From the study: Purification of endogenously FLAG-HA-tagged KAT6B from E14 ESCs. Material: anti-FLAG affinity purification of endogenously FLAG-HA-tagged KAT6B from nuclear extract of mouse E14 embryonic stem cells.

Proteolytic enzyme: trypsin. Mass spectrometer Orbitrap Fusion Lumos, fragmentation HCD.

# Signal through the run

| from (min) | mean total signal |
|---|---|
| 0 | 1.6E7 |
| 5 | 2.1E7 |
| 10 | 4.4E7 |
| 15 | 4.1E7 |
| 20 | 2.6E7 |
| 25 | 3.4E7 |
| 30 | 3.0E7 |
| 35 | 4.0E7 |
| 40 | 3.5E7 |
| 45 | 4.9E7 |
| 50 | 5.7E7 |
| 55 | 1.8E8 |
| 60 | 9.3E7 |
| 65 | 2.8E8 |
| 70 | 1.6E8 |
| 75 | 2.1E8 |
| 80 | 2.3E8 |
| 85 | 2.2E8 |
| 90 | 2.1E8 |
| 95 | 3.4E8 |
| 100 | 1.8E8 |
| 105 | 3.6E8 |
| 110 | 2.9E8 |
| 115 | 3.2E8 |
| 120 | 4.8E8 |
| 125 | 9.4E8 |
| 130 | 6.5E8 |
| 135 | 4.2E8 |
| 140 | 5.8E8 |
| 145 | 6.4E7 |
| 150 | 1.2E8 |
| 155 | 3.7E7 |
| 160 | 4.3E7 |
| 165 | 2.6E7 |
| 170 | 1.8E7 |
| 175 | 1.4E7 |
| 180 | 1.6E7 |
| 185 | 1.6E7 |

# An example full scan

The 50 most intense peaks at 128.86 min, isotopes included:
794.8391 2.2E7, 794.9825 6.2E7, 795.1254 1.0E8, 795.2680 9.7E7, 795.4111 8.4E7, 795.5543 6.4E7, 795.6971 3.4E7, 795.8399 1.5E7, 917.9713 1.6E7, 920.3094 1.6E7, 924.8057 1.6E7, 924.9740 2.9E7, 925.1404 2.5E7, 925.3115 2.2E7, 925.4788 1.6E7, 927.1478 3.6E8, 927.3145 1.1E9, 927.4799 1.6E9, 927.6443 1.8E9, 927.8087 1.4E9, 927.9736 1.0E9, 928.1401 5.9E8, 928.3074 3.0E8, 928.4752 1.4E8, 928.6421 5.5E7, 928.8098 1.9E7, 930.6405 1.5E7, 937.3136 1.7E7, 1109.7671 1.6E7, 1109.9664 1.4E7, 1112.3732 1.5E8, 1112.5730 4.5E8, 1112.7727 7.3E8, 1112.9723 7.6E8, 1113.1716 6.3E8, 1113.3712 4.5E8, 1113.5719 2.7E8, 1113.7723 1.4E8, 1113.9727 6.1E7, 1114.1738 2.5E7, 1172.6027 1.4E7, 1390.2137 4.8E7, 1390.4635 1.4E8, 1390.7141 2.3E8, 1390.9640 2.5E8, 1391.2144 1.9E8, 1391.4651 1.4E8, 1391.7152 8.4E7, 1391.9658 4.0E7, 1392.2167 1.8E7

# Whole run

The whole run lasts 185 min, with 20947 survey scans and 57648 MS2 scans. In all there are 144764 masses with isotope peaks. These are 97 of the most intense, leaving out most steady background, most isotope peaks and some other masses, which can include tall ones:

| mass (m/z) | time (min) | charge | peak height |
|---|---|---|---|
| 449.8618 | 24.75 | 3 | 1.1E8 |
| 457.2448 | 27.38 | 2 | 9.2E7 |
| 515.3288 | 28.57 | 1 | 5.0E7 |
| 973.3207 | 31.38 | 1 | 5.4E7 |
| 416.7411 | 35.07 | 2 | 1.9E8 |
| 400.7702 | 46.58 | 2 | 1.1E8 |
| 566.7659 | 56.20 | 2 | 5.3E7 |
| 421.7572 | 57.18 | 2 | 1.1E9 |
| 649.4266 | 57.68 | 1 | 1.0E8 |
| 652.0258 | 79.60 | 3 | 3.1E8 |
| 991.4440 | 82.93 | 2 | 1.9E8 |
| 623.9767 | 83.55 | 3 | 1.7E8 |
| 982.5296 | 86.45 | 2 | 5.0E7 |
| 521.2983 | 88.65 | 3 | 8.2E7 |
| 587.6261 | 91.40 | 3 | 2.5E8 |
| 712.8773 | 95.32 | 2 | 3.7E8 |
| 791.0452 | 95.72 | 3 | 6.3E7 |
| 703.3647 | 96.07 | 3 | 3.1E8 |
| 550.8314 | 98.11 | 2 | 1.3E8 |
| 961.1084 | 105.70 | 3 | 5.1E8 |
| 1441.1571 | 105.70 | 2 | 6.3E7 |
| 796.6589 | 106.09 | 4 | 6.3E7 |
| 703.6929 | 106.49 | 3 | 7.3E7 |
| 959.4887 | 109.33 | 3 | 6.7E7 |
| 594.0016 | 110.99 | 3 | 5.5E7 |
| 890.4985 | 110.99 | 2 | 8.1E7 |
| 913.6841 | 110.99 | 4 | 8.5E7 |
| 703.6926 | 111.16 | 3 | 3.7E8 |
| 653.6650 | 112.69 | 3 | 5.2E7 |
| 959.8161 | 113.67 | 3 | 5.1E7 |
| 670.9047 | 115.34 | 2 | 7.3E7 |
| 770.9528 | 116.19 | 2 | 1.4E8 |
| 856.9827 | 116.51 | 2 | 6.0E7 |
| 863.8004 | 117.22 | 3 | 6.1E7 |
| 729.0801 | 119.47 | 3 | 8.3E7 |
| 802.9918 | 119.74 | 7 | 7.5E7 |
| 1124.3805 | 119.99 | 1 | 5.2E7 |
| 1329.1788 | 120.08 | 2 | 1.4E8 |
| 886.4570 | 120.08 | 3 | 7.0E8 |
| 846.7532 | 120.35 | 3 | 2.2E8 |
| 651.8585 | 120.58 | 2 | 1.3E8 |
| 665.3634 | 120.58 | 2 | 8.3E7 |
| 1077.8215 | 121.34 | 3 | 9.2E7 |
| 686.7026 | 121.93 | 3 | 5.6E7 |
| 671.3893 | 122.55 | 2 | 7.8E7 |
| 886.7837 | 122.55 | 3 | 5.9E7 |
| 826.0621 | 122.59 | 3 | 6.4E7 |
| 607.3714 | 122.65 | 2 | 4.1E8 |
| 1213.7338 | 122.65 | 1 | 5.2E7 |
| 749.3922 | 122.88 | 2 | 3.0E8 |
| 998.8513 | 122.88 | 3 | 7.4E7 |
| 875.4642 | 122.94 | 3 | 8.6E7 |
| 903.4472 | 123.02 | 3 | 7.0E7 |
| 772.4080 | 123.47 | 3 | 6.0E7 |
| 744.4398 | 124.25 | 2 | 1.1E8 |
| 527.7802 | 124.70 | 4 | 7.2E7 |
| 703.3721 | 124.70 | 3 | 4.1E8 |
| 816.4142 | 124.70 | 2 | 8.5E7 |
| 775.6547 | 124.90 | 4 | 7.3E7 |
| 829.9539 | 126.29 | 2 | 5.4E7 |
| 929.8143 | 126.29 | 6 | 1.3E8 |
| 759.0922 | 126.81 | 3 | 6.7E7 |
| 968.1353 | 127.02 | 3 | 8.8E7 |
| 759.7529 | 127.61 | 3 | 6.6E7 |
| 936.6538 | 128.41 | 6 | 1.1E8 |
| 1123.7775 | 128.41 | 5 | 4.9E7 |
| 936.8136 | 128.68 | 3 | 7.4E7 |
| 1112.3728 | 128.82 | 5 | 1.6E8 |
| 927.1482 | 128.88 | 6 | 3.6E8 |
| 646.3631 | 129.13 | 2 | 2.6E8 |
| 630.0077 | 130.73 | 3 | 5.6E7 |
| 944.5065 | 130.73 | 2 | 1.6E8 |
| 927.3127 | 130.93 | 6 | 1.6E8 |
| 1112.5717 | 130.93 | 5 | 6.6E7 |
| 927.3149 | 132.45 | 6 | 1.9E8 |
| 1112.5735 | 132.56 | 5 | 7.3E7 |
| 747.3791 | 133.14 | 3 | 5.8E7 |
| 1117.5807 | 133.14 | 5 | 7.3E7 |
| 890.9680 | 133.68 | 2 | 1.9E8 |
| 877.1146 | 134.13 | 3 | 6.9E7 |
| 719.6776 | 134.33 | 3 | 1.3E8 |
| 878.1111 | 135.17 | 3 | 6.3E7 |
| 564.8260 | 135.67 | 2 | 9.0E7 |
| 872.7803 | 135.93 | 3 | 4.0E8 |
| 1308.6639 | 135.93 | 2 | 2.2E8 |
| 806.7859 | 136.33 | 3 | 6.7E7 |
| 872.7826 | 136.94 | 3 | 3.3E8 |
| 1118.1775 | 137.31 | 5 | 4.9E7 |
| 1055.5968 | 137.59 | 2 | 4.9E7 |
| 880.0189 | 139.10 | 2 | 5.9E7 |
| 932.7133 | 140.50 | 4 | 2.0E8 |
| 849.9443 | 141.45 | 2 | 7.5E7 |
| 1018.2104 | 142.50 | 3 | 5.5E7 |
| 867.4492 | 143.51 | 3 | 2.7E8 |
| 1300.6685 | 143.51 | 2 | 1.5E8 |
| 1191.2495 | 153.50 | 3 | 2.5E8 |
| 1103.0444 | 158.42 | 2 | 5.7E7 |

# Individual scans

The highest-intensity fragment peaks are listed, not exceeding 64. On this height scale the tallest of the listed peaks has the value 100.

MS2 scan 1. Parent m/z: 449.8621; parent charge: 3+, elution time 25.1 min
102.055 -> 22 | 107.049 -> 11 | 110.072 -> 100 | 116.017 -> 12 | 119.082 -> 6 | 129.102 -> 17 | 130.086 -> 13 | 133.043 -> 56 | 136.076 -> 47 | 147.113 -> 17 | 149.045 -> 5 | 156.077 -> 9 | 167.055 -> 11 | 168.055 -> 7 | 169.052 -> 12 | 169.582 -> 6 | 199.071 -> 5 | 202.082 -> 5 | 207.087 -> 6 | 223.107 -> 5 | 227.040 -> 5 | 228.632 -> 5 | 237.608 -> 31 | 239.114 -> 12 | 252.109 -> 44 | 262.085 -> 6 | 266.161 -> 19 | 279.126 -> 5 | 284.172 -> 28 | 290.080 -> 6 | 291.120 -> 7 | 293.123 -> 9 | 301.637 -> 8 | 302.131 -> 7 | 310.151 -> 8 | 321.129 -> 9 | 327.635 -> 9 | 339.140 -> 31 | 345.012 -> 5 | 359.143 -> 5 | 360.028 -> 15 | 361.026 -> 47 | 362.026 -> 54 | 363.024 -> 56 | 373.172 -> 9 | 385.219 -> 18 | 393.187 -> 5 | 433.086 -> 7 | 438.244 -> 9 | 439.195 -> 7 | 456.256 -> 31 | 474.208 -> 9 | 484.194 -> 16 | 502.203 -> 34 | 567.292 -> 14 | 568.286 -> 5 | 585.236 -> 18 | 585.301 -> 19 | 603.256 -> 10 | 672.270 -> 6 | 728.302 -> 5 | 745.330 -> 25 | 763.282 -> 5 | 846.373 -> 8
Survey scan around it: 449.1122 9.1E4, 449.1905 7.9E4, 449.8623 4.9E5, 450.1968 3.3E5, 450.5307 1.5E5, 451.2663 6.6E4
Leading candidate: HNSYTC(cam)EATHK [confident, 99%]
Protein: Light chain kappa (Igk, A0A125T906)
Fragment assignments:
102.055 -> 22 = Imm-E | 107.049 -> 11 = ? | 110.072 -> 100 = Imm-H | 116.017 -> 12 = ? | 119.082 -> 6 = ? | 129.102 -> 17 = y1-H2O | 130.086 -> 13 = y1-NH3 | 133.043 -> 56 = Imm-C(cam) | 136.076 -> 47 = Imm-Y | 147.113 -> 17 = y1 | 149.045 -> 5 = ? | 156.077 -> 9 = ? | 167.055 -> 11 = ? | 168.055 -> 7 = ? | 169.052 -> 12 = ? | 169.582 -> 6 = ? | 199.071 -> 5 = ? | 202.082 -> 5 = int. NS | 207.087 -> 6 = ? | 223.107 -> 5 = ? | 227.040 -> 5 = ? | 228.632 -> 5 = y4²⁺ | 237.608 -> 31 = ? | 239.114 -> 12 = int. TH | 252.109 -> 44 = b2 | 262.085 -> 6 = int. TC(cam) | 266.161 -> 19 = y2-H2O | 279.126 -> 5 = ? | 284.172 -> 28 = y2 | 290.080 -> 6 = int. C(cam)E | 291.120 -> 7 = ? | 293.123 -> 9 = b5-H2O²⁺ | 301.637 -> 8 = ? | 302.131 -> 7 = b5²⁺ | 310.151 -> 8 = int. ATH | 321.129 -> 9 = b3-H2O | 327.635 -> 9 = ? | 339.140 -> 31 = b3 | 345.012 -> 5 = ? | 359.143 -> 5 = ? | 360.028 -> 15 = ? | 361.026 -> 47 = ? | 362.026 -> 54 = ? | 363.024 -> 56 = ? | 373.172 -> 9 = y6²⁺ | 385.219 -> 18 = y3 | 393.187 -> 5 = ? | 433.086 -> 7 = ? | 438.244 -> 9 = y4-H2O | 439.195 -> 7 = int. EATH | 456.256 -> 31 = y4 | 474.208 -> 9 = a4 | 484.194 -> 16 = b4-H2O | 502.203 -> 34 = b4 | 567.292 -> 14 = y5-H2O | 568.286 -> 5 = ? | 585.236 -> 18 = b5-H2O | 585.301 -> 19 = y5 | 603.256 -> 10 = b5 | 672.270 -> 6 = ? | 728.302 -> 5 = y6-NH3 | 745.330 -> 25 = y6 | 763.282 -> 5 = b6 | 846.373 -> 8 = y7

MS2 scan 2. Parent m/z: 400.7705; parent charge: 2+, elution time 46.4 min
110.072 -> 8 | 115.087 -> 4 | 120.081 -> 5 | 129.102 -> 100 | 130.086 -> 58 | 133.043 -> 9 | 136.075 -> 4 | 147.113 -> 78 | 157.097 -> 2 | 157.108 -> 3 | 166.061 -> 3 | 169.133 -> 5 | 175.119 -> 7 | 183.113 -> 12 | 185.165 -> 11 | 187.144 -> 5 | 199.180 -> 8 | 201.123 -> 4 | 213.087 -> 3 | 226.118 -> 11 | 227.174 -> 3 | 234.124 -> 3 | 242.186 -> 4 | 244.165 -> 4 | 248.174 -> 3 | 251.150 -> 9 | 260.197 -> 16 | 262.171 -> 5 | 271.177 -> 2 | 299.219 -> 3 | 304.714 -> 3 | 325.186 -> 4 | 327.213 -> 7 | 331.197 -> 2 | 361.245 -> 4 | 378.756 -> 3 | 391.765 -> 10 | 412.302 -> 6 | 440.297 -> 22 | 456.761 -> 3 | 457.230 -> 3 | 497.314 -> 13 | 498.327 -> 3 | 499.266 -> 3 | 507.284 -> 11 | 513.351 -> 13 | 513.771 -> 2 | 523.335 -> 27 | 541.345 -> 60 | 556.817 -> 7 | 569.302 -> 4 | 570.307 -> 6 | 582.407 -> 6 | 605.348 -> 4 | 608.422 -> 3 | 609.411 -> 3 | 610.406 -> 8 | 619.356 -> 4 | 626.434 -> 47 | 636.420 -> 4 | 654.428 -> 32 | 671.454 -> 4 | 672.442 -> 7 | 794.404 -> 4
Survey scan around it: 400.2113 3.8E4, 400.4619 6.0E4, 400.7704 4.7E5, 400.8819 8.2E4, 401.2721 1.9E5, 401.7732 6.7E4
Leading candidate: RGILTLK [confident, 98%]
Protein: Actin, cytoplasmic 2 (Actg1, P63260) (or a close relative)
Fragment assignments:
110.072 -> 8 = ? | 115.087 -> 4 = ? | 120.081 -> 5 = ? | 129.102 -> 100 = y1-H2O | 130.086 -> 58 = y1-NH3 | 133.043 -> 9 = ? | 136.075 -> 4 = ? | 147.113 -> 78 = y1 | 157.097 -> 2 = ? | 157.108 -> 3 = ? | 166.061 -> 3 = ? | 169.133 -> 5 = ? | 175.119 -> 7 = ? | 183.113 -> 12 = ? | 185.165 -> 11 = ? | 187.144 -> 5 = ? | 199.180 -> 8 = int. IL-CO | 201.123 -> 4 = ? | 213.087 -> 3 = ? | 226.118 -> 11 = ? | 227.174 -> 3 = int. IL | 234.124 -> 3 = ? | 242.186 -> 4 = y2-H2O | 244.165 -> 4 = ? | 248.174 -> 3 = ? | 251.150 -> 9 = ? | 260.197 -> 16 = y2 | 262.171 -> 5 = b5-H2O²⁺ | 271.177 -> 2 = b5²⁺ | 299.219 -> 3 = a3 | 304.714 -> 3 = ? | 325.186 -> 4 = ? | 327.213 -> 7 = b3 | 331.197 -> 2 = ? | 361.245 -> 4 = y3 | 378.756 -> 3 = ? | 391.765 -> 10 = precursor-H2O²⁺ | 412.302 -> 6 = a4 | 440.297 -> 22 = b4 | 456.761 -> 3 = ? | 457.230 -> 3 = ? | 497.314 -> 13 = ? | 498.327 -> 3 = ? | 499.266 -> 3 = ? | 507.284 -> 11 = ? | 513.351 -> 13 = a5 | 513.771 -> 2 = ? | 523.335 -> 27 = b5-H2O | 541.345 -> 60 = b5 | 556.817 -> 7 = ? | 569.302 -> 4 = ? | 570.307 -> 6 = ? | 582.407 -> 6 = ? | 605.348 -> 4 = ? | 608.422 -> 3 = ? | 609.411 -> 3 = ? | 610.406 -> 8 = ? | 619.356 -> 4 = ? | 626.434 -> 47 = a6 | 636.420 -> 4 = b6-H2O | 654.428 -> 32 = b6 | 671.454 -> 4 = ? | 672.442 -> 7 = ? | 794.404 -> 4 = ?

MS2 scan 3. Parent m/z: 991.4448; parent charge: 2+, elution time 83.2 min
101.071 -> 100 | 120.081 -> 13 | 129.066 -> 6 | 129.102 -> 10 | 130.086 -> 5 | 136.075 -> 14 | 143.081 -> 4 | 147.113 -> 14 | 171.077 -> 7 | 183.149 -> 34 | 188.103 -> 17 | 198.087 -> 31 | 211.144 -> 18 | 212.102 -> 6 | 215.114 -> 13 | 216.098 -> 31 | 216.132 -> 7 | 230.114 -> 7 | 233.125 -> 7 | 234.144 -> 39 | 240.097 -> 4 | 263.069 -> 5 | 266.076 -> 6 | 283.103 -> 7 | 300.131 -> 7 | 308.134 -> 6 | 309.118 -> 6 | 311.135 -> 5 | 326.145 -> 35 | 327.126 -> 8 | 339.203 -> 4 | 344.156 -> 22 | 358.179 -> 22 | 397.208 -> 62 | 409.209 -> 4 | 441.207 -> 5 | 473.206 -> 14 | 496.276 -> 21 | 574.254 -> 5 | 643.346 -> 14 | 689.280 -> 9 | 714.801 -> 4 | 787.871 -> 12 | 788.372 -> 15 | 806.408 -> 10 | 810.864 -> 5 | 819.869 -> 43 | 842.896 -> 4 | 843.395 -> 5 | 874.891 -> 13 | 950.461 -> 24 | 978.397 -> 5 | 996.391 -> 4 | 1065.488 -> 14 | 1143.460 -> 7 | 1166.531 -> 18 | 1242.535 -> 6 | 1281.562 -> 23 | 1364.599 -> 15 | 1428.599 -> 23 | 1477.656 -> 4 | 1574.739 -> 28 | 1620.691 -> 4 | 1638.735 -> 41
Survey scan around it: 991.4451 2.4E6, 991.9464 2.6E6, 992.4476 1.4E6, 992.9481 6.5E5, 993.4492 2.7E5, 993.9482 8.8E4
Leading candidate: NTQPIM(ox)DTDGSYFVYSK [confident, 99%]
Protein: Ig gamma-1 chain C region secreted form (Ighg1, P01868) (or a close relative)
Fragment assignments:
101.071 -> 100 = Imm-Q | 120.081 -> 13 = Imm-F | 129.066 -> 6 = ? | 129.102 -> 10 = y1-H2O | 130.086 -> 5 = y1-NH3 | 136.075 -> 14 = Imm-Y | 143.081 -> 4 = ? | 147.113 -> 14 = y1 | 171.077 -> 7 = ? | 183.149 -> 34 = int. PI-CO | 188.103 -> 17 = a2 | 198.087 -> 31 = b2-H2O | 211.144 -> 18 = int. PI | 212.102 -> 6 = int. TQ-H2O | 215.114 -> 13 = ? | 216.098 -> 31 = b2 | 216.132 -> 7 = y2-H2O | 230.114 -> 7 = int. TQ | 233.125 -> 7 = ? | 234.144 -> 39 = y2 | 240.097 -> 4 = ? | 263.069 -> 5 = int. M(ox)D | 266.076 -> 6 = ? | 283.103 -> 7 = ? | 300.131 -> 7 = ? | 308.134 -> 6 = ? | 309.118 -> 6 = ? | 311.135 -> 5 = ? | 326.145 -> 35 = b3-H2O | 327.126 -> 8 = b3-NH3 | 339.203 -> 4 = int. QPI | 344.156 -> 22 = b3 | 358.179 -> 22 = int. PIM(ox) | 397.208 -> 62 = y3 | 409.209 -> 4 = ? | 441.207 -> 5 = b4 | 473.206 -> 14 = int. PIM(ox)D | 496.276 -> 21 = y4 | 574.254 -> 5 = int. PIM(ox)DT | 643.346 -> 14 = y5 | 689.280 -> 9 = int. PIM(ox)DTD | 714.801 -> 4 = y12²⁺ | 787.871 -> 12 = y14-CH4SO²⁺ | 788.372 -> 15 = y14-CH4SO²⁺+i | 806.408 -> 10 = y6 | 810.864 -> 5 = y14-H2O²⁺ | 819.869 -> 43 = y14²⁺ | 842.896 -> 4 = ? | 843.395 -> 5 = ? | 874.891 -> 13 = y15-H2O²⁺ | 950.461 -> 24 = y8 | 978.397 -> 5 = ? | 996.391 -> 4 = ? | 1065.488 -> 14 = y9 | 1143.460 -> 7 = ? | 1166.531 -> 18 = y10 | 1242.535 -> 6 = ? | 1281.562 -> 23 = y11 | 1364.599 -> 15 = y12-CH4SO | 1428.599 -> 23 = y12 | 1477.656 -> 4 = ? | 1574.739 -> 28 = y14-CH4SO | 1620.691 -> 4 = ? | 1638.735 -> 41 = y14

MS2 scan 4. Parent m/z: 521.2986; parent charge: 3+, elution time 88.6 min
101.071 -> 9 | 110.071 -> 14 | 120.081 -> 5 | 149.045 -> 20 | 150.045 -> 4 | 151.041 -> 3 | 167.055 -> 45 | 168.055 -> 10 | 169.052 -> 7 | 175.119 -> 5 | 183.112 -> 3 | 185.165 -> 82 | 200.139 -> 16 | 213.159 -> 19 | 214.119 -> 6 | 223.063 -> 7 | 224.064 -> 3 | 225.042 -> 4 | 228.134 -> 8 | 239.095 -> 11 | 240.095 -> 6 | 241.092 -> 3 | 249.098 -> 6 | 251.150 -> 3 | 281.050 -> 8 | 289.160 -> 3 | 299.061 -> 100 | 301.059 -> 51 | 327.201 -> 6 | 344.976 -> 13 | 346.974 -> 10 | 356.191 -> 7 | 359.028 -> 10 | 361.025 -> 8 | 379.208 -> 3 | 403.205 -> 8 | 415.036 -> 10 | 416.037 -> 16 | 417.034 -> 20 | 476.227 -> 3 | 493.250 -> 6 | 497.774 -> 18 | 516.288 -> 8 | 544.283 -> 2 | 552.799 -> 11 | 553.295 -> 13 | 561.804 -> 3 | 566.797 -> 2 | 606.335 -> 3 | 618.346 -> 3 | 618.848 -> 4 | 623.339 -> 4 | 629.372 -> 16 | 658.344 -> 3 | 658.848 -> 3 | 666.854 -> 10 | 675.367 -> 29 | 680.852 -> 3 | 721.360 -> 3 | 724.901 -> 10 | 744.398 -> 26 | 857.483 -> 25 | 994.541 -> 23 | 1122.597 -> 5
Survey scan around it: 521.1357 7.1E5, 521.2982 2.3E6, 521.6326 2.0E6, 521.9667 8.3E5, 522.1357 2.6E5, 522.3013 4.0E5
Leading candidate: LVNLQHLDLLNNR [confident, 99%]
Protein: Leucine-rich repeat-containing protein 59 (Lrrc59, Q922Q8)
Fragment assignments:
101.071 -> 9 = Imm-Q | 110.071 -> 14 = Imm-H | 120.081 -> 5 = ? | 149.045 -> 20 = ? | 150.045 -> 4 = ? | 151.041 -> 3 = ? | 167.055 -> 45 = ? | 168.055 -> 10 = ? | 169.052 -> 7 = ? | 175.119 -> 5 = y1 | 183.112 -> 3 = ? | 185.165 -> 82 = a2 | 200.139 -> 16 = int. NL-CO | 213.159 -> 19 = b2 | 214.119 -> 6 = int. VN | 223.063 -> 7 = ? | 224.064 -> 3 = ? | 225.042 -> 4 = ? | 228.134 -> 8 = int. NL | 239.095 -> 11 = ? | 240.095 -> 6 = ? | 241.092 -> 3 = ? | 249.098 -> 6 = ? | 251.150 -> 3 = int. HL | 281.050 -> 8 = ? | 289.160 -> 3 = y2 | 299.061 -> 100 = ? | 301.059 -> 51 = ? | 327.201 -> 6 = b3 | 344.976 -> 13 = ? | 346.974 -> 10 = ? | 356.191 -> 7 = int. NLQ | 359.028 -> 10 = ? | 361.025 -> 8 = ? | 379.208 -> 3 = int. LQH | 403.205 -> 8 = y3 | 415.036 -> 10 = ? | 416.037 -> 16 = ? | 417.034 -> 20 = ? | 476.227 -> 3 = ? | 493.250 -> 6 = int. NLQH | 497.774 -> 18 = y8²⁺ | 516.288 -> 8 = y4 | 544.283 -> 2 = ? | 552.799 -> 11 = y9-H2O²⁺ | 553.295 -> 13 = y9-NH3²⁺ | 561.804 -> 3 = y9²⁺ | 566.797 -> 2 = ? | 606.335 -> 3 = ? | 618.346 -> 3 = y10²⁺ | 618.848 -> 4 = y10²⁺+i | 623.339 -> 4 = ? | 629.372 -> 16 = y5 | 658.344 -> 3 = ? | 658.848 -> 3 = ? | 666.854 -> 10 = y11-NH3²⁺ | 675.367 -> 29 = y11²⁺ | 680.852 -> 3 = ? | 721.360 -> 3 = ? | 724.901 -> 10 = y12²⁺ | 744.398 -> 26 = y6 | 857.483 -> 25 = y7 | 994.541 -> 23 = y8 | 1122.597 -> 5 = y9

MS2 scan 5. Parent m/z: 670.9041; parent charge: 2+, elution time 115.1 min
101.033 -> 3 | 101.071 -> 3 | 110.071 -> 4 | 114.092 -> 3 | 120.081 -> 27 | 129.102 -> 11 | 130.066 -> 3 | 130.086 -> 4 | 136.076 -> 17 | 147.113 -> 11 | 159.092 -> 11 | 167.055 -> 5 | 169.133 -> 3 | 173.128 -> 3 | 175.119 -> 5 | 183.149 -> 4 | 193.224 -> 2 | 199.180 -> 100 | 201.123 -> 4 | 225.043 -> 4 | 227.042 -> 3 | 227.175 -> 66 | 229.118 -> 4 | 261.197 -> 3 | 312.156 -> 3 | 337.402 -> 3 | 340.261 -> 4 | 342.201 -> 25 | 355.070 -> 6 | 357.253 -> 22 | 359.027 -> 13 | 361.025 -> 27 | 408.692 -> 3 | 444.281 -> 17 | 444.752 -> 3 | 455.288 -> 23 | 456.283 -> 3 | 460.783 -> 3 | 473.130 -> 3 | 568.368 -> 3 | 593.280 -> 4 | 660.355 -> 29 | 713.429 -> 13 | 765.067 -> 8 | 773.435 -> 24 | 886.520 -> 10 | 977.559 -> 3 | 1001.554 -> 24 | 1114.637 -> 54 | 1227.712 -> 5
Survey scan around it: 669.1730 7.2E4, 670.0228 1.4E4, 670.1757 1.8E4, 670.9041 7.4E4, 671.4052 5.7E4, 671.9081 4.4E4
Leading candidate: IILDLISESPIK [confident, 99%]
Protein: Heterogeneous nuclear ribonucleoprotein K (Hnrnpk, P61979)
Fragment assignments:
101.033 -> 3 = ? | 101.071 -> 3 = ? | 110.071 -> 4 = ? | 114.092 -> 3 = ? | 120.081 -> 27 = ? | 129.102 -> 11 = y1-H2O | 130.066 -> 3 = ? | 130.086 -> 4 = y1-NH3 | 136.076 -> 17 = ? | 147.113 -> 11 = y1 | 159.092 -> 11 = ? | 167.055 -> 5 = ? | 169.133 -> 3 = ? | 173.128 -> 3 = int. IS-CO | 175.119 -> 5 = ? | 183.149 -> 4 = ? | 193.224 -> 2 = ? | 199.180 -> 100 = a2 | 201.123 -> 4 = int. IS | 225.043 -> 4 = ? | 227.042 -> 3 = ? | 227.175 -> 66 = b2 | 229.118 -> 4 = int. LD | 261.197 -> 3 = ? | 312.156 -> 3 = ? | 337.402 -> 3 = ? | 340.261 -> 4 = b3 | 342.201 -> 25 = int. ILD | 355.070 -> 6 = ? | 357.253 -> 22 = y3 | 359.027 -> 13 = ? | 361.025 -> 27 = ? | 408.692 -> 3 = ? | 444.281 -> 17 = y4 | 444.752 -> 3 = ? | 455.288 -> 23 = b4 | 456.283 -> 3 = ? | 460.783 -> 3 = ? | 473.130 -> 3 = ? | 568.368 -> 3 = b5 | 593.280 -> 4 = ? | 660.355 -> 29 = y6 | 713.429 -> 13 = ? | 765.067 -> 8 = ? | 773.435 -> 24 = y7 | 886.520 -> 10 = y8 | 977.559 -> 3 = ? | 1001.554 -> 24 = y9 | 1114.637 -> 54 = y10 | 1227.712 -> 5 = y11

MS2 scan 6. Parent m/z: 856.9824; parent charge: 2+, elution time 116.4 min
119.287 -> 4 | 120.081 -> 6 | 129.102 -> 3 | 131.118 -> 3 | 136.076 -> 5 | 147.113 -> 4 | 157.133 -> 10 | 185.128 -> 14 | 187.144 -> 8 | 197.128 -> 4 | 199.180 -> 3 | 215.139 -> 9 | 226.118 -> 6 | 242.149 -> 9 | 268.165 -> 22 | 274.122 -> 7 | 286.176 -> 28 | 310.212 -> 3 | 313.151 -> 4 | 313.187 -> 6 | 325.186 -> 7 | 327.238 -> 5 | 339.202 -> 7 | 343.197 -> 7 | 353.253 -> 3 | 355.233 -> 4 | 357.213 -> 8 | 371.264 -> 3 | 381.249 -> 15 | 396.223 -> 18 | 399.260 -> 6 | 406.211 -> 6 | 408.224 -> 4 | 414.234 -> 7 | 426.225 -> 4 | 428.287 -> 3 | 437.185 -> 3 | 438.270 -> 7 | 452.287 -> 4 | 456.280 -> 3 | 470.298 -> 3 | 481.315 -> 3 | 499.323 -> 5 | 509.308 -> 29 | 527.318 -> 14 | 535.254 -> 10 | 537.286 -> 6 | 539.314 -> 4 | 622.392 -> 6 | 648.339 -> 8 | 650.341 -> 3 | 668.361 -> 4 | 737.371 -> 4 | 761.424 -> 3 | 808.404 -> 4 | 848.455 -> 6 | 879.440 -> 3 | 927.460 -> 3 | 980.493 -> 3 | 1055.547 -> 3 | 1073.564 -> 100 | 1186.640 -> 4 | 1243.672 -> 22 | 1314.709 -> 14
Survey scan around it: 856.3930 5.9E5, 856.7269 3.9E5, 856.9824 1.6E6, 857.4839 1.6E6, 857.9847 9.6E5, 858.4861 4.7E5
Leading candidate: AITIAGIPQSIIEC(cam)VK [confident, 99%]
Protein: Poly(rC)-binding protein 2 (Pcbp2, Q61990)
Fragment assignments:
119.287 -> 4 = ? | 120.081 -> 6 = ? | 129.102 -> 3 = y1-H2O | 131.118 -> 3 = ? | 136.076 -> 5 = ? | 147.113 -> 4 = y1 | 157.133 -> 10 = a2 | 185.128 -> 14 = b2 | 187.144 -> 8 = int. IT-CO | 197.128 -> 4 = int. IT-H2O | 199.180 -> 3 = ? | 215.139 -> 9 = int. IT | 226.118 -> 6 = int. PQ | 242.149 -> 9 = int. IAG | 268.165 -> 22 = b3-H2O | 274.122 -> 7 = ? | 286.176 -> 28 = b3 | 310.212 -> 3 = ? | 313.151 -> 4 = int. PQS | 313.187 -> 6 = ? | 325.186 -> 7 = ? | 327.238 -> 5 = ? | 339.202 -> 7 = int. IPQ | 343.197 -> 7 = int. TIAG | 353.253 -> 3 = ? | 355.233 -> 4 = int. IAGI | 357.213 -> 8 = ? | 371.264 -> 3 = a4 | 381.249 -> 15 = b4-H2O | 396.223 -> 18 = int. GIPQ | 399.260 -> 6 = b4 | 406.211 -> 6 = y3 | 408.224 -> 4 = ? | 414.234 -> 7 = ? | 426.225 -> 4 = ? | 428.287 -> 3 = ? | 437.185 -> 3 = ? | 438.270 -> 7 = ? | 452.287 -> 4 = b5-H2O | 456.280 -> 3 = ? | 470.298 -> 3 = b5 | 481.315 -> 3 = ? | 499.323 -> 5 = a6 | 509.308 -> 29 = b6-H2O | 527.318 -> 14 = b6 | 535.254 -> 10 = y4 | 537.286 -> 6 = y9²⁺ | 539.314 -> 4 = ? | 622.392 -> 6 = b7-H2O | 648.339 -> 8 = y5 | 650.341 -> 3 = ? | 668.361 -> 4 = int. PQSIIE | 737.371 -> 4 = ? | 761.424 -> 3 = y6 | 808.404 -> 4 = ? | 848.455 -> 6 = y7 | 879.440 -> 3 = ? | 927.460 -> 3 = ? | 980.493 -> 3 = ? | 1055.547 -> 3 = y9-H2O | 1073.564 -> 100 = y9 | 1186.640 -> 4 = y10 | 1243.672 -> 22 = y11 | 1314.709 -> 14 = y12
Probably co-isolated: LC(cam)YVALDFEQEM(ox)ATAASSSSLEK [z=3] - b2 274.122, b3 437.185, y7 737.371, y8 808.404, y9 879.440, y10 980.493

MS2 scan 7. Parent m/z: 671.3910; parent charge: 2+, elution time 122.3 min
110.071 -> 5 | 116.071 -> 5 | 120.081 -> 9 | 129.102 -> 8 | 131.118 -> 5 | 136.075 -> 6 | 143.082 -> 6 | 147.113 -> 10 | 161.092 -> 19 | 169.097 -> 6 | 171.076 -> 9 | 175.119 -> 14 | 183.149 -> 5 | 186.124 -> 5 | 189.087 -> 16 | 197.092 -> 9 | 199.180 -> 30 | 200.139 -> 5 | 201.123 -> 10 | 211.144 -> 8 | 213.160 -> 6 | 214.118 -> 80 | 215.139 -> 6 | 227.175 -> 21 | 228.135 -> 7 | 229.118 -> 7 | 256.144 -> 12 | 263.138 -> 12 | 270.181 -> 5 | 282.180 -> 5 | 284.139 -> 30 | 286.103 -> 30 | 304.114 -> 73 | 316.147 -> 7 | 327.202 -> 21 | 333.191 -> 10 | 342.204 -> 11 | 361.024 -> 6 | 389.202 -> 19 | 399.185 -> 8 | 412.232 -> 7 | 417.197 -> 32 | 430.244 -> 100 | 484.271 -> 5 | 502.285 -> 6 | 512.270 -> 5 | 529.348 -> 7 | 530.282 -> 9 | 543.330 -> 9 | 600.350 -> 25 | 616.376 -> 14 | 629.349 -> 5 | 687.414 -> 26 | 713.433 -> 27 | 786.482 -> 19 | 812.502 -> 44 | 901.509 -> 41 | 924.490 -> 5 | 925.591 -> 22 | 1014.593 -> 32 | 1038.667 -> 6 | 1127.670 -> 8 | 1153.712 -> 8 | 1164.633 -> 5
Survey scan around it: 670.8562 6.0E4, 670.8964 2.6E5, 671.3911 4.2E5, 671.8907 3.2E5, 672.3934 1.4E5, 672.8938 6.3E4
Leading candidate: TSDLIVLGLPWK [confident, 99%]
Protein: TAR DNA-binding protein 43 (Tardbp, Q921F2)
Fragment assignments:
110.071 -> 5 = ? | 116.071 -> 5 = ? | 120.081 -> 9 = ? | 129.102 -> 8 = y1-H2O | 131.118 -> 5 = ? | 136.075 -> 6 = ? | 143.082 -> 6 = ? | 147.113 -> 10 = y1 | 161.092 -> 19 = a2 | 169.097 -> 6 = ? | 171.076 -> 9 = b2-H2O | 175.119 -> 14 = ? | 183.149 -> 5 = int. LP-CO | 186.124 -> 5 = ? | 189.087 -> 16 = b2 | 197.092 -> 9 = ? | 199.180 -> 30 = int. LI-CO | 200.139 -> 5 = ? | 201.123 -> 10 = int. DL-CO | 211.144 -> 8 = int. LP | 213.160 -> 6 = int. IV | 214.118 -> 80 = ? | 215.139 -> 6 = ? | 227.175 -> 21 = int. LI | 228.135 -> 7 = ? | 229.118 -> 7 = int. DL | 256.144 -> 12 = int. PW-CO | 263.138 -> 12 = ? | 270.181 -> 5 = int. VLG | 282.180 -> 5 = ? | 284.139 -> 30 = int. PW | 286.103 -> 30 = b3-H2O | 304.114 -> 73 = b3 | 316.147 -> 7 = int. SDL | 327.202 -> 21 = ? | 333.191 -> 10 = y2 | 342.204 -> 11 = int. DLI | 361.024 -> 6 = ? | 389.202 -> 19 = a4 | 399.185 -> 8 = b4-H2O | 412.232 -> 7 = y3-H2O | 417.197 -> 32 = b4 | 430.244 -> 100 = y3 | 484.271 -> 5 = ? | 502.285 -> 6 = a5 | 512.270 -> 5 = b5-H2O | 529.348 -> 7 = ? | 530.282 -> 9 = b5 | 543.330 -> 9 = y4 | 600.350 -> 25 = y5 | 616.376 -> 14 = ? | 629.349 -> 5 = b6 | 687.414 -> 26 = ? | 713.433 -> 27 = y6 | 786.482 -> 19 = ? | 812.502 -> 44 = y7 | 901.509 -> 41 = ? | 924.490 -> 5 = ? | 925.591 -> 22 = y8 | 1014.593 -> 32 = ? | 1038.667 -> 6 = y9 | 1127.670 -> 8 = ? | 1153.712 -> 8 = ? | 1164.633 -> 5 = ?

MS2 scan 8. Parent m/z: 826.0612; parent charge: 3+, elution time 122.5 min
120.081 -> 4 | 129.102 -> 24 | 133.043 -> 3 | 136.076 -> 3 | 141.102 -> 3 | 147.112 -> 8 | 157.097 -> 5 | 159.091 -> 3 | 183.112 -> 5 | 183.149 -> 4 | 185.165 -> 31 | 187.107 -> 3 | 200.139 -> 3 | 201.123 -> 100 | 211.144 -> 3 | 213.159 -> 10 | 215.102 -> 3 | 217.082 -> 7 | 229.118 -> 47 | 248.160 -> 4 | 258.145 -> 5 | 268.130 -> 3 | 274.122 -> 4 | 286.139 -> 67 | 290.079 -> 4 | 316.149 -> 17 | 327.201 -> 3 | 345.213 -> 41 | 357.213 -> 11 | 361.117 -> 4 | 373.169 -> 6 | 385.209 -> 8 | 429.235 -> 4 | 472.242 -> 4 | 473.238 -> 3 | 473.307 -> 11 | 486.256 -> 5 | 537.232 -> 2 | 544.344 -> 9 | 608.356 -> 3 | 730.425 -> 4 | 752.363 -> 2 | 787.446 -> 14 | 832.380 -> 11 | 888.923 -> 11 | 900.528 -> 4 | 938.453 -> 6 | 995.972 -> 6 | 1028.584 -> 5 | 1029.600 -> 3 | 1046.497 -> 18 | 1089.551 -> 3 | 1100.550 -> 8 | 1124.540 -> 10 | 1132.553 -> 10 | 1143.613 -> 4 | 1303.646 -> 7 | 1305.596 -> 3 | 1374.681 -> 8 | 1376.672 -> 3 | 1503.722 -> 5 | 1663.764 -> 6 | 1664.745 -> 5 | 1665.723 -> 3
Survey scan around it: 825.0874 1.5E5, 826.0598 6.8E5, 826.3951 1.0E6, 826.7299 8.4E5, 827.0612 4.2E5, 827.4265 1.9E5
Leading candidate: DLGVTDVLC(cam)EAC(cam)DQLGWAKPTK [confident, 99%]
Protein: Probable ATP-dependent RNA helicase DDX47 (Ddx47, Q9CWX9)
Fragment assignments:
120.081 -> 4 = ? | 129.102 -> 24 = y1-H2O | 133.043 -> 3 = Imm-C(cam) | 136.076 -> 3 = ? | 141.102 -> 3 = ? | 147.112 -> 8 = y1 | 157.097 -> 5 = int. GV | 159.091 -> 3 = Imm-W | 183.112 -> 5 = ? | 183.149 -> 4 = ? | 185.165 -> 31 = int. VL-CO | 187.107 -> 3 = int. DV-CO | 200.139 -> 3 = int. AK | 201.123 -> 100 = a2 | 211.144 -> 3 = ? | 213.159 -> 10 = int. VL | 215.102 -> 3 = int. DV | 217.082 -> 7 = int. TD | 229.118 -> 47 = b2 | 248.160 -> 4 = y2 | 258.145 -> 5 = a3 | 268.130 -> 3 = b3-H2O | 274.122 -> 4 = int. LC(cam) | 286.139 -> 67 = b3 | 290.079 -> 4 = int. C(cam)E | 316.149 -> 17 = int. VTD | 327.201 -> 3 = y3-H2O | 345.213 -> 41 = y3 | 357.213 -> 11 = a4 | 361.117 -> 4 = int. C(cam)EA | 373.169 -> 6 = int. GVTD | 385.209 -> 8 = b4 | 429.235 -> 4 = int. TDVL | 472.242 -> 4 = ? | 473.238 -> 3 = ? | 473.307 -> 11 = y4 | 486.256 -> 5 = b5 | 537.232 -> 2 = ? | 544.344 -> 9 = y5 | 608.356 -> 3 = ? | 730.425 -> 4 = y6 | 752.363 -> 2 = y13²⁺ | 787.446 -> 14 = y7 | 832.380 -> 11 = y14²⁺ | 888.923 -> 11 = y15²⁺ | 900.528 -> 4 = y8 | 938.453 -> 6 = y16²⁺ | 995.972 -> 6 = y17²⁺ | 1028.584 -> 5 = y9 | 1029.600 -> 3 = ? | 1046.497 -> 18 = y18²⁺ | 1089.551 -> 3 = ? | 1100.550 -> 8 = ? | 1124.540 -> 10 = y20²⁺ | 1132.553 -> 10 = ? | 1143.613 -> 4 = y10 | 1303.646 -> 7 = y11 | 1305.596 -> 3 = ? | 1374.681 -> 8 = y12 | 1376.672 -> 3 = ? | 1503.722 -> 5 = y13 | 1663.764 -> 6 = y14 | 1664.745 -> 5 = ? | 1665.723 -> 3 = ?

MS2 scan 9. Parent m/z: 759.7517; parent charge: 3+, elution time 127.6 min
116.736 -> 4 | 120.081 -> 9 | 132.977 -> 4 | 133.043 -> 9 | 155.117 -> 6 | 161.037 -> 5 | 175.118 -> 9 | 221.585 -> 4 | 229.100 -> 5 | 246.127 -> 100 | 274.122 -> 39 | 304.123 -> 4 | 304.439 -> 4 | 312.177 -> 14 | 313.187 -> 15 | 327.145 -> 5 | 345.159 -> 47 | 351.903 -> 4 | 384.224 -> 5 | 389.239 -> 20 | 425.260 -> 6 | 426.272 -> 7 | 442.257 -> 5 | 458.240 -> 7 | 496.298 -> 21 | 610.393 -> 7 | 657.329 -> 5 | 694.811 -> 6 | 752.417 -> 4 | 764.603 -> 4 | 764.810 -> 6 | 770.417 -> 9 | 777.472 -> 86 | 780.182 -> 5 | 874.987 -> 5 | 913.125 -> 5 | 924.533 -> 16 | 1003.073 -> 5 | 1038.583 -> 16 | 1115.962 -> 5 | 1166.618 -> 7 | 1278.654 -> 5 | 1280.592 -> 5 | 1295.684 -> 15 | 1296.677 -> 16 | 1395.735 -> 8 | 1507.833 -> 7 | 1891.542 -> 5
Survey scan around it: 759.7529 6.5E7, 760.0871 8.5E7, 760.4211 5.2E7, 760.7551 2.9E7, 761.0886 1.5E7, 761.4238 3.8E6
Leading candidate: C(cam)IALAQLLVEQNFPAIAIHR [confident, 99%]
Protein: Spliceosome RNA helicase Ddx39b (Ddx39b, Q9Z1N5)
Fragment assignments:
116.736 -> 4 = ? | 120.081 -> 9 = Imm-F | 132.977 -> 4 = ? | 133.043 -> 9 = a1 | 155.117 -> 6 = ? | 161.037 -> 5 = ? | 175.118 -> 9 = y1 | 221.585 -> 4 = ? | 229.100 -> 5 = ? | 246.127 -> 100 = a2 | 274.122 -> 39 = b2 | 304.123 -> 4 = ? | 304.439 -> 4 = ? | 312.177 -> 14 = y2 | 313.187 -> 15 = int. LAQ | 327.145 -> 5 = b3-H2O | 345.159 -> 47 = b3 | 351.903 -> 4 = ? | 384.224 -> 5 = int. ALAQ | 389.239 -> 20 = y7²⁺ | 425.260 -> 6 = y3 | 426.272 -> 7 = int. LAQL | 442.257 -> 5 = ? | 458.240 -> 7 = b4 | 496.298 -> 21 = y4 | 610.393 -> 7 = ? | 657.329 -> 5 = b6 | 694.811 -> 6 = ? | 752.417 -> 4 = b7-H2O | 764.603 -> 4 = ? | 764.810 -> 6 = ? | 770.417 -> 9 = b7 | 777.472 -> 86 = y7 | 780.182 -> 5 = ? | 874.987 -> 5 = y15²⁺ | 913.125 -> 5 = ? | 924.533 -> 16 = y8 | 1003.073 -> 5 = ? | 1038.583 -> 16 = y9 | 1115.962 -> 5 = ? | 1166.618 -> 7 = ? | 1278.654 -> 5 = y11-NH3 | 1280.592 -> 5 = ? | 1295.684 -> 15 = y11 | 1296.677 -> 16 = y11+i | 1395.735 -> 8 = ? | 1507.833 -> 7 = y13 | 1891.542 -> 5 = ?

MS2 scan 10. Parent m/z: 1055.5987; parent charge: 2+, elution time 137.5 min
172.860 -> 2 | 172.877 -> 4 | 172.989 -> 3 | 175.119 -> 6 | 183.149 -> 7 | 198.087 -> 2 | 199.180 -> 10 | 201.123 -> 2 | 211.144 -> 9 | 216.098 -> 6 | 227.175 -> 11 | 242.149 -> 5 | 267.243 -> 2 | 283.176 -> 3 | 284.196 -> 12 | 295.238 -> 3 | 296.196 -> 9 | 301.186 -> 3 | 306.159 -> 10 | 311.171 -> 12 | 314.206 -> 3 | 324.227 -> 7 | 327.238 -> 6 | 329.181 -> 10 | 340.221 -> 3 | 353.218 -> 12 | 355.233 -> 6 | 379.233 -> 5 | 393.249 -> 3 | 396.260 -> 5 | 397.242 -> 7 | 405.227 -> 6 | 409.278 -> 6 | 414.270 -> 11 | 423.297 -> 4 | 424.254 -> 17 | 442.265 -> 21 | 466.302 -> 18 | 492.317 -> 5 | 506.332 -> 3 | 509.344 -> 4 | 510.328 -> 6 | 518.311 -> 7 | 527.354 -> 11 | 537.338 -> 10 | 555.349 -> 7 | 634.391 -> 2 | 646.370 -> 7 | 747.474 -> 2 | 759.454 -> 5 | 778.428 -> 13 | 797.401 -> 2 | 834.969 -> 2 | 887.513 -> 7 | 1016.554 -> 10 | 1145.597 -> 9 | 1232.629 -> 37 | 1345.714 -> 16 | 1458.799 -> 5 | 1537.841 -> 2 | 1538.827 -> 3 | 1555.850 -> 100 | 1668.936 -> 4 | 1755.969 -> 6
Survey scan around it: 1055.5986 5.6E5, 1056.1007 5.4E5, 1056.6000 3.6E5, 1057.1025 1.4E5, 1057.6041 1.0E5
Leading candidate: LLGASLPLLSEEQLQLVMR [confident, 99%]
Protein: Myb-binding protein 1A (Mybbp1a, Q7TPV4)
Fragment assignments:
172.860 -> 2 = ? | 172.877 -> 4 = ? | 172.989 -> 3 = ? | 175.119 -> 6 = y1 | 183.149 -> 7 = int. LP-CO | 198.087 -> 2 = int. GAS-H2O | 199.180 -> 10 = a2 | 201.123 -> 2 = int. SL | 211.144 -> 9 = int. LP | 216.098 -> 6 = int. GAS | 227.175 -> 11 = b2 | 242.149 -> 5 = int. QL | 267.243 -> 2 = ? | 283.176 -> 3 = ? | 284.196 -> 12 = b3 | 295.238 -> 3 = ? | 296.196 -> 9 = int. LLS-H2O | 301.186 -> 3 = ? | 306.159 -> 10 = y2 | 311.171 -> 12 = ? | 314.206 -> 3 = int. LLS | 324.227 -> 7 = int. LPL | 327.238 -> 6 = a4 | 329.181 -> 10 = int. LGAS | 340.221 -> 3 = ? | 353.218 -> 12 = ? | 355.233 -> 6 = b4 | 379.233 -> 5 = ? | 393.249 -> 3 = ? | 396.260 -> 5 = ? | 397.242 -> 7 = ? | 405.227 -> 6 = y3 | 409.278 -> 6 = ? | 414.270 -> 11 = a5 | 423.297 -> 4 = ? | 424.254 -> 17 = b5-H2O | 442.265 -> 21 = b5 | 466.302 -> 18 = ? | 492.317 -> 5 = ? | 506.332 -> 3 = ? | 509.344 -> 4 = ? | 510.328 -> 6 = ? | 518.311 -> 7 = y4 | 527.354 -> 11 = a6 | 537.338 -> 10 = b6-H2O | 555.349 -> 7 = b6 | 634.391 -> 2 = b7-H2O | 646.370 -> 7 = y5 | 747.474 -> 2 = b8-H2O | 759.454 -> 5 = y6 | 778.428 -> 13 = y13²⁺ | 797.401 -> 2 = ? | 834.969 -> 2 = y14²⁺ | 887.513 -> 7 = y7 | 1016.554 -> 10 = y8 | 1145.597 -> 9 = y9 | 1232.629 -> 37 = y10 | 1345.714 -> 16 = y11 | 1458.799 -> 5 = y12 | 1537.841 -> 2 = y13-H2O | 1538.827 -> 3 = y13-NH3 | 1555.850 -> 100 = y13 | 1668.936 -> 4 = y14 | 1755.969 -> 6 = y15

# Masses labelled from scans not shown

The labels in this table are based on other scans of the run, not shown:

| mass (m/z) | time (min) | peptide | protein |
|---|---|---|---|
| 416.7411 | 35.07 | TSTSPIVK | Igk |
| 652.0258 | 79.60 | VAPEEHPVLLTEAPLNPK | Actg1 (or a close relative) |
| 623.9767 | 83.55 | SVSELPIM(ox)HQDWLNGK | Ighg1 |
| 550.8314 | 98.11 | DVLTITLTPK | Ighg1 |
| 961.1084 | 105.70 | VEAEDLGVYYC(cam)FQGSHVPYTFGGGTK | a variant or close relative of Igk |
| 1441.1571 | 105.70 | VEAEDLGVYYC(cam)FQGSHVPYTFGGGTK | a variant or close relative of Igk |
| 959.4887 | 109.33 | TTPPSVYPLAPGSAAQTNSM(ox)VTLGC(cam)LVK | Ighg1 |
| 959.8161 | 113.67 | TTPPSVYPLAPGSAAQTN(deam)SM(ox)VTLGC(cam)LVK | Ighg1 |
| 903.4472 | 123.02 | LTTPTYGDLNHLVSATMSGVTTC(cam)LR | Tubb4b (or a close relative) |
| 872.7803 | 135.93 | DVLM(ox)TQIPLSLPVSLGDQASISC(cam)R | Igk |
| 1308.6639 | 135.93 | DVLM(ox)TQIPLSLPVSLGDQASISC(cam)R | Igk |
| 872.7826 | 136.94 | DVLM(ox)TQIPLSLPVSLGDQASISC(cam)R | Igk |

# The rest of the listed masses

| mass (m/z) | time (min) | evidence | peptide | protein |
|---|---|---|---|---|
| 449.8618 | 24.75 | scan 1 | HNSYTC(cam)EATHK | Igk |
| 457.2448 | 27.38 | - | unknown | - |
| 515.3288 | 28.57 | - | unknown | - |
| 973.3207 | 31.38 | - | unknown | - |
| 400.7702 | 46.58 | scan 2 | RGILTLK | Actg1 (or a close relative) |
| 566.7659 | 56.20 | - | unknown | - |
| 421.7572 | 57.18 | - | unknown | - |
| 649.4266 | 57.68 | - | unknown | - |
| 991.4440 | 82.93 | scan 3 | NTQPIM(ox)DTDGSYFVYSK | Ighg1 (or a close relative) |
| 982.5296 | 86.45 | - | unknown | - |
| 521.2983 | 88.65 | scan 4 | LVNLQHLDLLNNR | Lrrc59 |
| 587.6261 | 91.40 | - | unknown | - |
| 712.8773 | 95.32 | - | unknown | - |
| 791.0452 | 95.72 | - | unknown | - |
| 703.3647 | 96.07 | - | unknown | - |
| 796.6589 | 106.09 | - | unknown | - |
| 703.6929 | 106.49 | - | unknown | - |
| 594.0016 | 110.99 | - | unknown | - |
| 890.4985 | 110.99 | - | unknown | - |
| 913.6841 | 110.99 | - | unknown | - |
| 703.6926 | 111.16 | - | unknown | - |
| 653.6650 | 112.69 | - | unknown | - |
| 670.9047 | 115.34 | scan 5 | IILDLISESPIK | Hnrnpk |
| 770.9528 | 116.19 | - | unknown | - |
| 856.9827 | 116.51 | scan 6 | AITIAGIPQSIIEC(cam)VK | Pcbp2 |
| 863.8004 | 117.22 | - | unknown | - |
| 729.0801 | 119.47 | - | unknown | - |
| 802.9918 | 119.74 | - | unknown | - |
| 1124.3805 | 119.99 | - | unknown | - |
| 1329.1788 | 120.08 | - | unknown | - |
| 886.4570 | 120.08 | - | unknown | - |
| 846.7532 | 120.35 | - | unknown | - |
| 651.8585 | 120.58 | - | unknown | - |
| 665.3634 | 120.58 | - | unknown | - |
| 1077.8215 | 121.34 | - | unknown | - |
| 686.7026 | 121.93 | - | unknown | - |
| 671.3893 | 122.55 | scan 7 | TSDLIVLGLPWK | Tardbp |
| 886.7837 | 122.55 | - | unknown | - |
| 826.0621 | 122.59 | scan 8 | DLGVTDVLC(cam)EAC(cam)DQLGWAKPTK | Ddx47 |
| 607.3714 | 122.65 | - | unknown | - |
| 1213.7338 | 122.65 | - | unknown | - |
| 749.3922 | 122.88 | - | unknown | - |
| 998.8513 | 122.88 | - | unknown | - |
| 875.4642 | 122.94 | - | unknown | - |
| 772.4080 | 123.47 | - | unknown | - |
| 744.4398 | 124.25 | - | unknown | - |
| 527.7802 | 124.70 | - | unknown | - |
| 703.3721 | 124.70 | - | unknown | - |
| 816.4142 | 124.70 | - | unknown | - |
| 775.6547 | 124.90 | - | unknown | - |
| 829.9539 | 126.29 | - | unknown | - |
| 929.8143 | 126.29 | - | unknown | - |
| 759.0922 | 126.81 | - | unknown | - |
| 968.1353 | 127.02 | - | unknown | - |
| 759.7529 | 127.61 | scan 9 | C(cam)IALAQLLVEQNFPAIAIHR | Ddx39b |
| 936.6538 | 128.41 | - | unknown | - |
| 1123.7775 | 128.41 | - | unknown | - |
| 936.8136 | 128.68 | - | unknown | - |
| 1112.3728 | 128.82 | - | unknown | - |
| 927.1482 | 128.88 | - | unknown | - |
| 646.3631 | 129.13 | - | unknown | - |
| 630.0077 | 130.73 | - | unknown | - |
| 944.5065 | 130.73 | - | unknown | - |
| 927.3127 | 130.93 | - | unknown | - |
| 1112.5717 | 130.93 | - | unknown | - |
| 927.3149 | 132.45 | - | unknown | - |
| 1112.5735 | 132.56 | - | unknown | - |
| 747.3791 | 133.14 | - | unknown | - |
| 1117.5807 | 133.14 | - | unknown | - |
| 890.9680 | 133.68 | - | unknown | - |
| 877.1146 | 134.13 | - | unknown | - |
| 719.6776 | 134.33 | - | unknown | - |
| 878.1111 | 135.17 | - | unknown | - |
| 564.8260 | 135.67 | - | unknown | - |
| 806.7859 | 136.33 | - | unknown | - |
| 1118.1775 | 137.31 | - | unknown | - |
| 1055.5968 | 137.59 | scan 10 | LLGASLPLLSEEQLQLVMR | Mybbp1a |
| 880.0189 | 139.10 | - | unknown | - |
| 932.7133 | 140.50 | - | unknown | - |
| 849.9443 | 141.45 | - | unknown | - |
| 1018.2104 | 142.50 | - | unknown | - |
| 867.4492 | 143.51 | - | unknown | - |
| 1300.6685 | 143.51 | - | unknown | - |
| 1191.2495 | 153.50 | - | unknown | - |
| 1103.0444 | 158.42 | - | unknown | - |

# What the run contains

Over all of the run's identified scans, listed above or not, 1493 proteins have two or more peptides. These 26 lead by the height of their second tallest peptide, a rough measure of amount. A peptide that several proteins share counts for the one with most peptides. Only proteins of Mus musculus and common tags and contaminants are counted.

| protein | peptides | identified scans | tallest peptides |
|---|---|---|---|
| Light chain kappa (Igk, A0A125T906) | 39 | 204 | 7.8E8 5.1E8 4.9E8 |
| Ig gamma-1 chain C region secreted form (Ighg1, P01868) | 31 | 101 | 1.9E8 1.8E8 1.7E8 |
| Actin, cytoplasmic 2 (Actg1, P63260) | 32 | 143 | 3.1E8 1.2E8 1.1E8 |
| Myb-binding protein 1A (Mybbp1a, Q7TPV4) | 81 | 204 | 3.1E8 8.9E7 6.7E7 |
| Keratin, type II cytoskeletal 2 epidermal (KRT2, P35908, Homo sapiens), a common contaminant | 25 | 28 | 4.5E7 3.7E7 1.4E7 |
| Spliceosome RNA helicase Ddx39b (Ddx39b, Q9Z1N5) | 29 | 40 | 6.6E7 2.8E7 1.2E7 |
| Histone acetyltransferase KAT6B (Kat6b, Q8BRB7) | 55 | 87 | 5.0E7 2.6E7 1.8E7 |
| Poly(rC)-binding protein 2 (Pcbp2, Q61990) | 10 | 20 | 6.0E7 2.6E7 1.3E7 |
| DNA topoisomerase 2-alpha (Top2a, Q01320) | 90 | 160 | 2.8E7 2.4E7 2.1E7 |
| Elongation factor 1-alpha 1 (Eef1a1, P10126) | 24 | 55 | 2.6E7 2.4E7 2.3E7 |
| Heterogeneous nuclear ribonucleoprotein K (Hnrnpk, P61979) | 23 | 48 | 7.3E7 2.2E7 1.5E7 |
| Nucleolar RNA helicase 2 (Ddx21, Q9JIK5) | 49 | 71 | 3.0E7 2.1E7 1.6E7 |
| Importin subunit alpha-1 (Kpna2, P52293) | 22 | 29 | 2.8E7 2.1E7 2.0E7 |
| Telomere-associated protein RIF1 (Rif1, Q6PR54) | 69 | 104 | 3.7E7 2.0E7 1.4E7 |
| E3 ubiquitin-protein ligase TRIP12 (Trip12, G5E870) | 58 | 72 | 2.4E7 1.9E7 8.0E6 |
| Probable ATP-dependent RNA helicase DDX5 (Ddx5, Q61656) | 46 | 77 | 3.0E7 1.8E7 1.5E7 |
| Exportin-1 (Xpo1, Q6P5F9) | 34 | 39 | 2.1E7 1.8E7 3.6E6 |
| Keratin, type I cytoskeletal 10 (KRT10, P13645, Homo sapiens), a common contaminant | 32 | 48 | 2.7E7 1.7E7 1.2E7 |
| RuvB-like 1 (Ruvbl1, P60122) | 29 | 42 | 2.7E7 1.6E7 1.2E7 |
| Polypyrimidine tract-binding protein 1 (Ptbp1, P17225) | 19 | 31 | 5.6E7 1.3E7 1.2E7 |
| Cullin-associated NEDD8-dissociated protein 1 (Cand1, Q6ZQ38) | 24 | 29 | 1.5E7 1.3E7 9.3E6 |
| Eukaryotic initiation factor 4A-I (Eif4a1, P60843) | 22 | 49 | 2.4E7 1.2E7 7.4E6 |
| Actin-like protein 6A (Actl6a, Q9Z2N8) | 18 | 28 | 1.6E7 1.2E7 6.2E6 |
| LINE-1 type transposase domain-containing protein 1 (L1td1, Q587J6) | 14 | 15 | 1.2E7 1.2E7 1.3E6 |
| Histone H2AX (H2ax, P27661) (or a close relative) | 6 | 10 | 1.3E7 1.2E7 1.7E6 |
| Small subunit processome component 20 homolog (Utp20, Q5XG71) | 96 | 120 | 1.1E7 1.1E7 9.5E6 |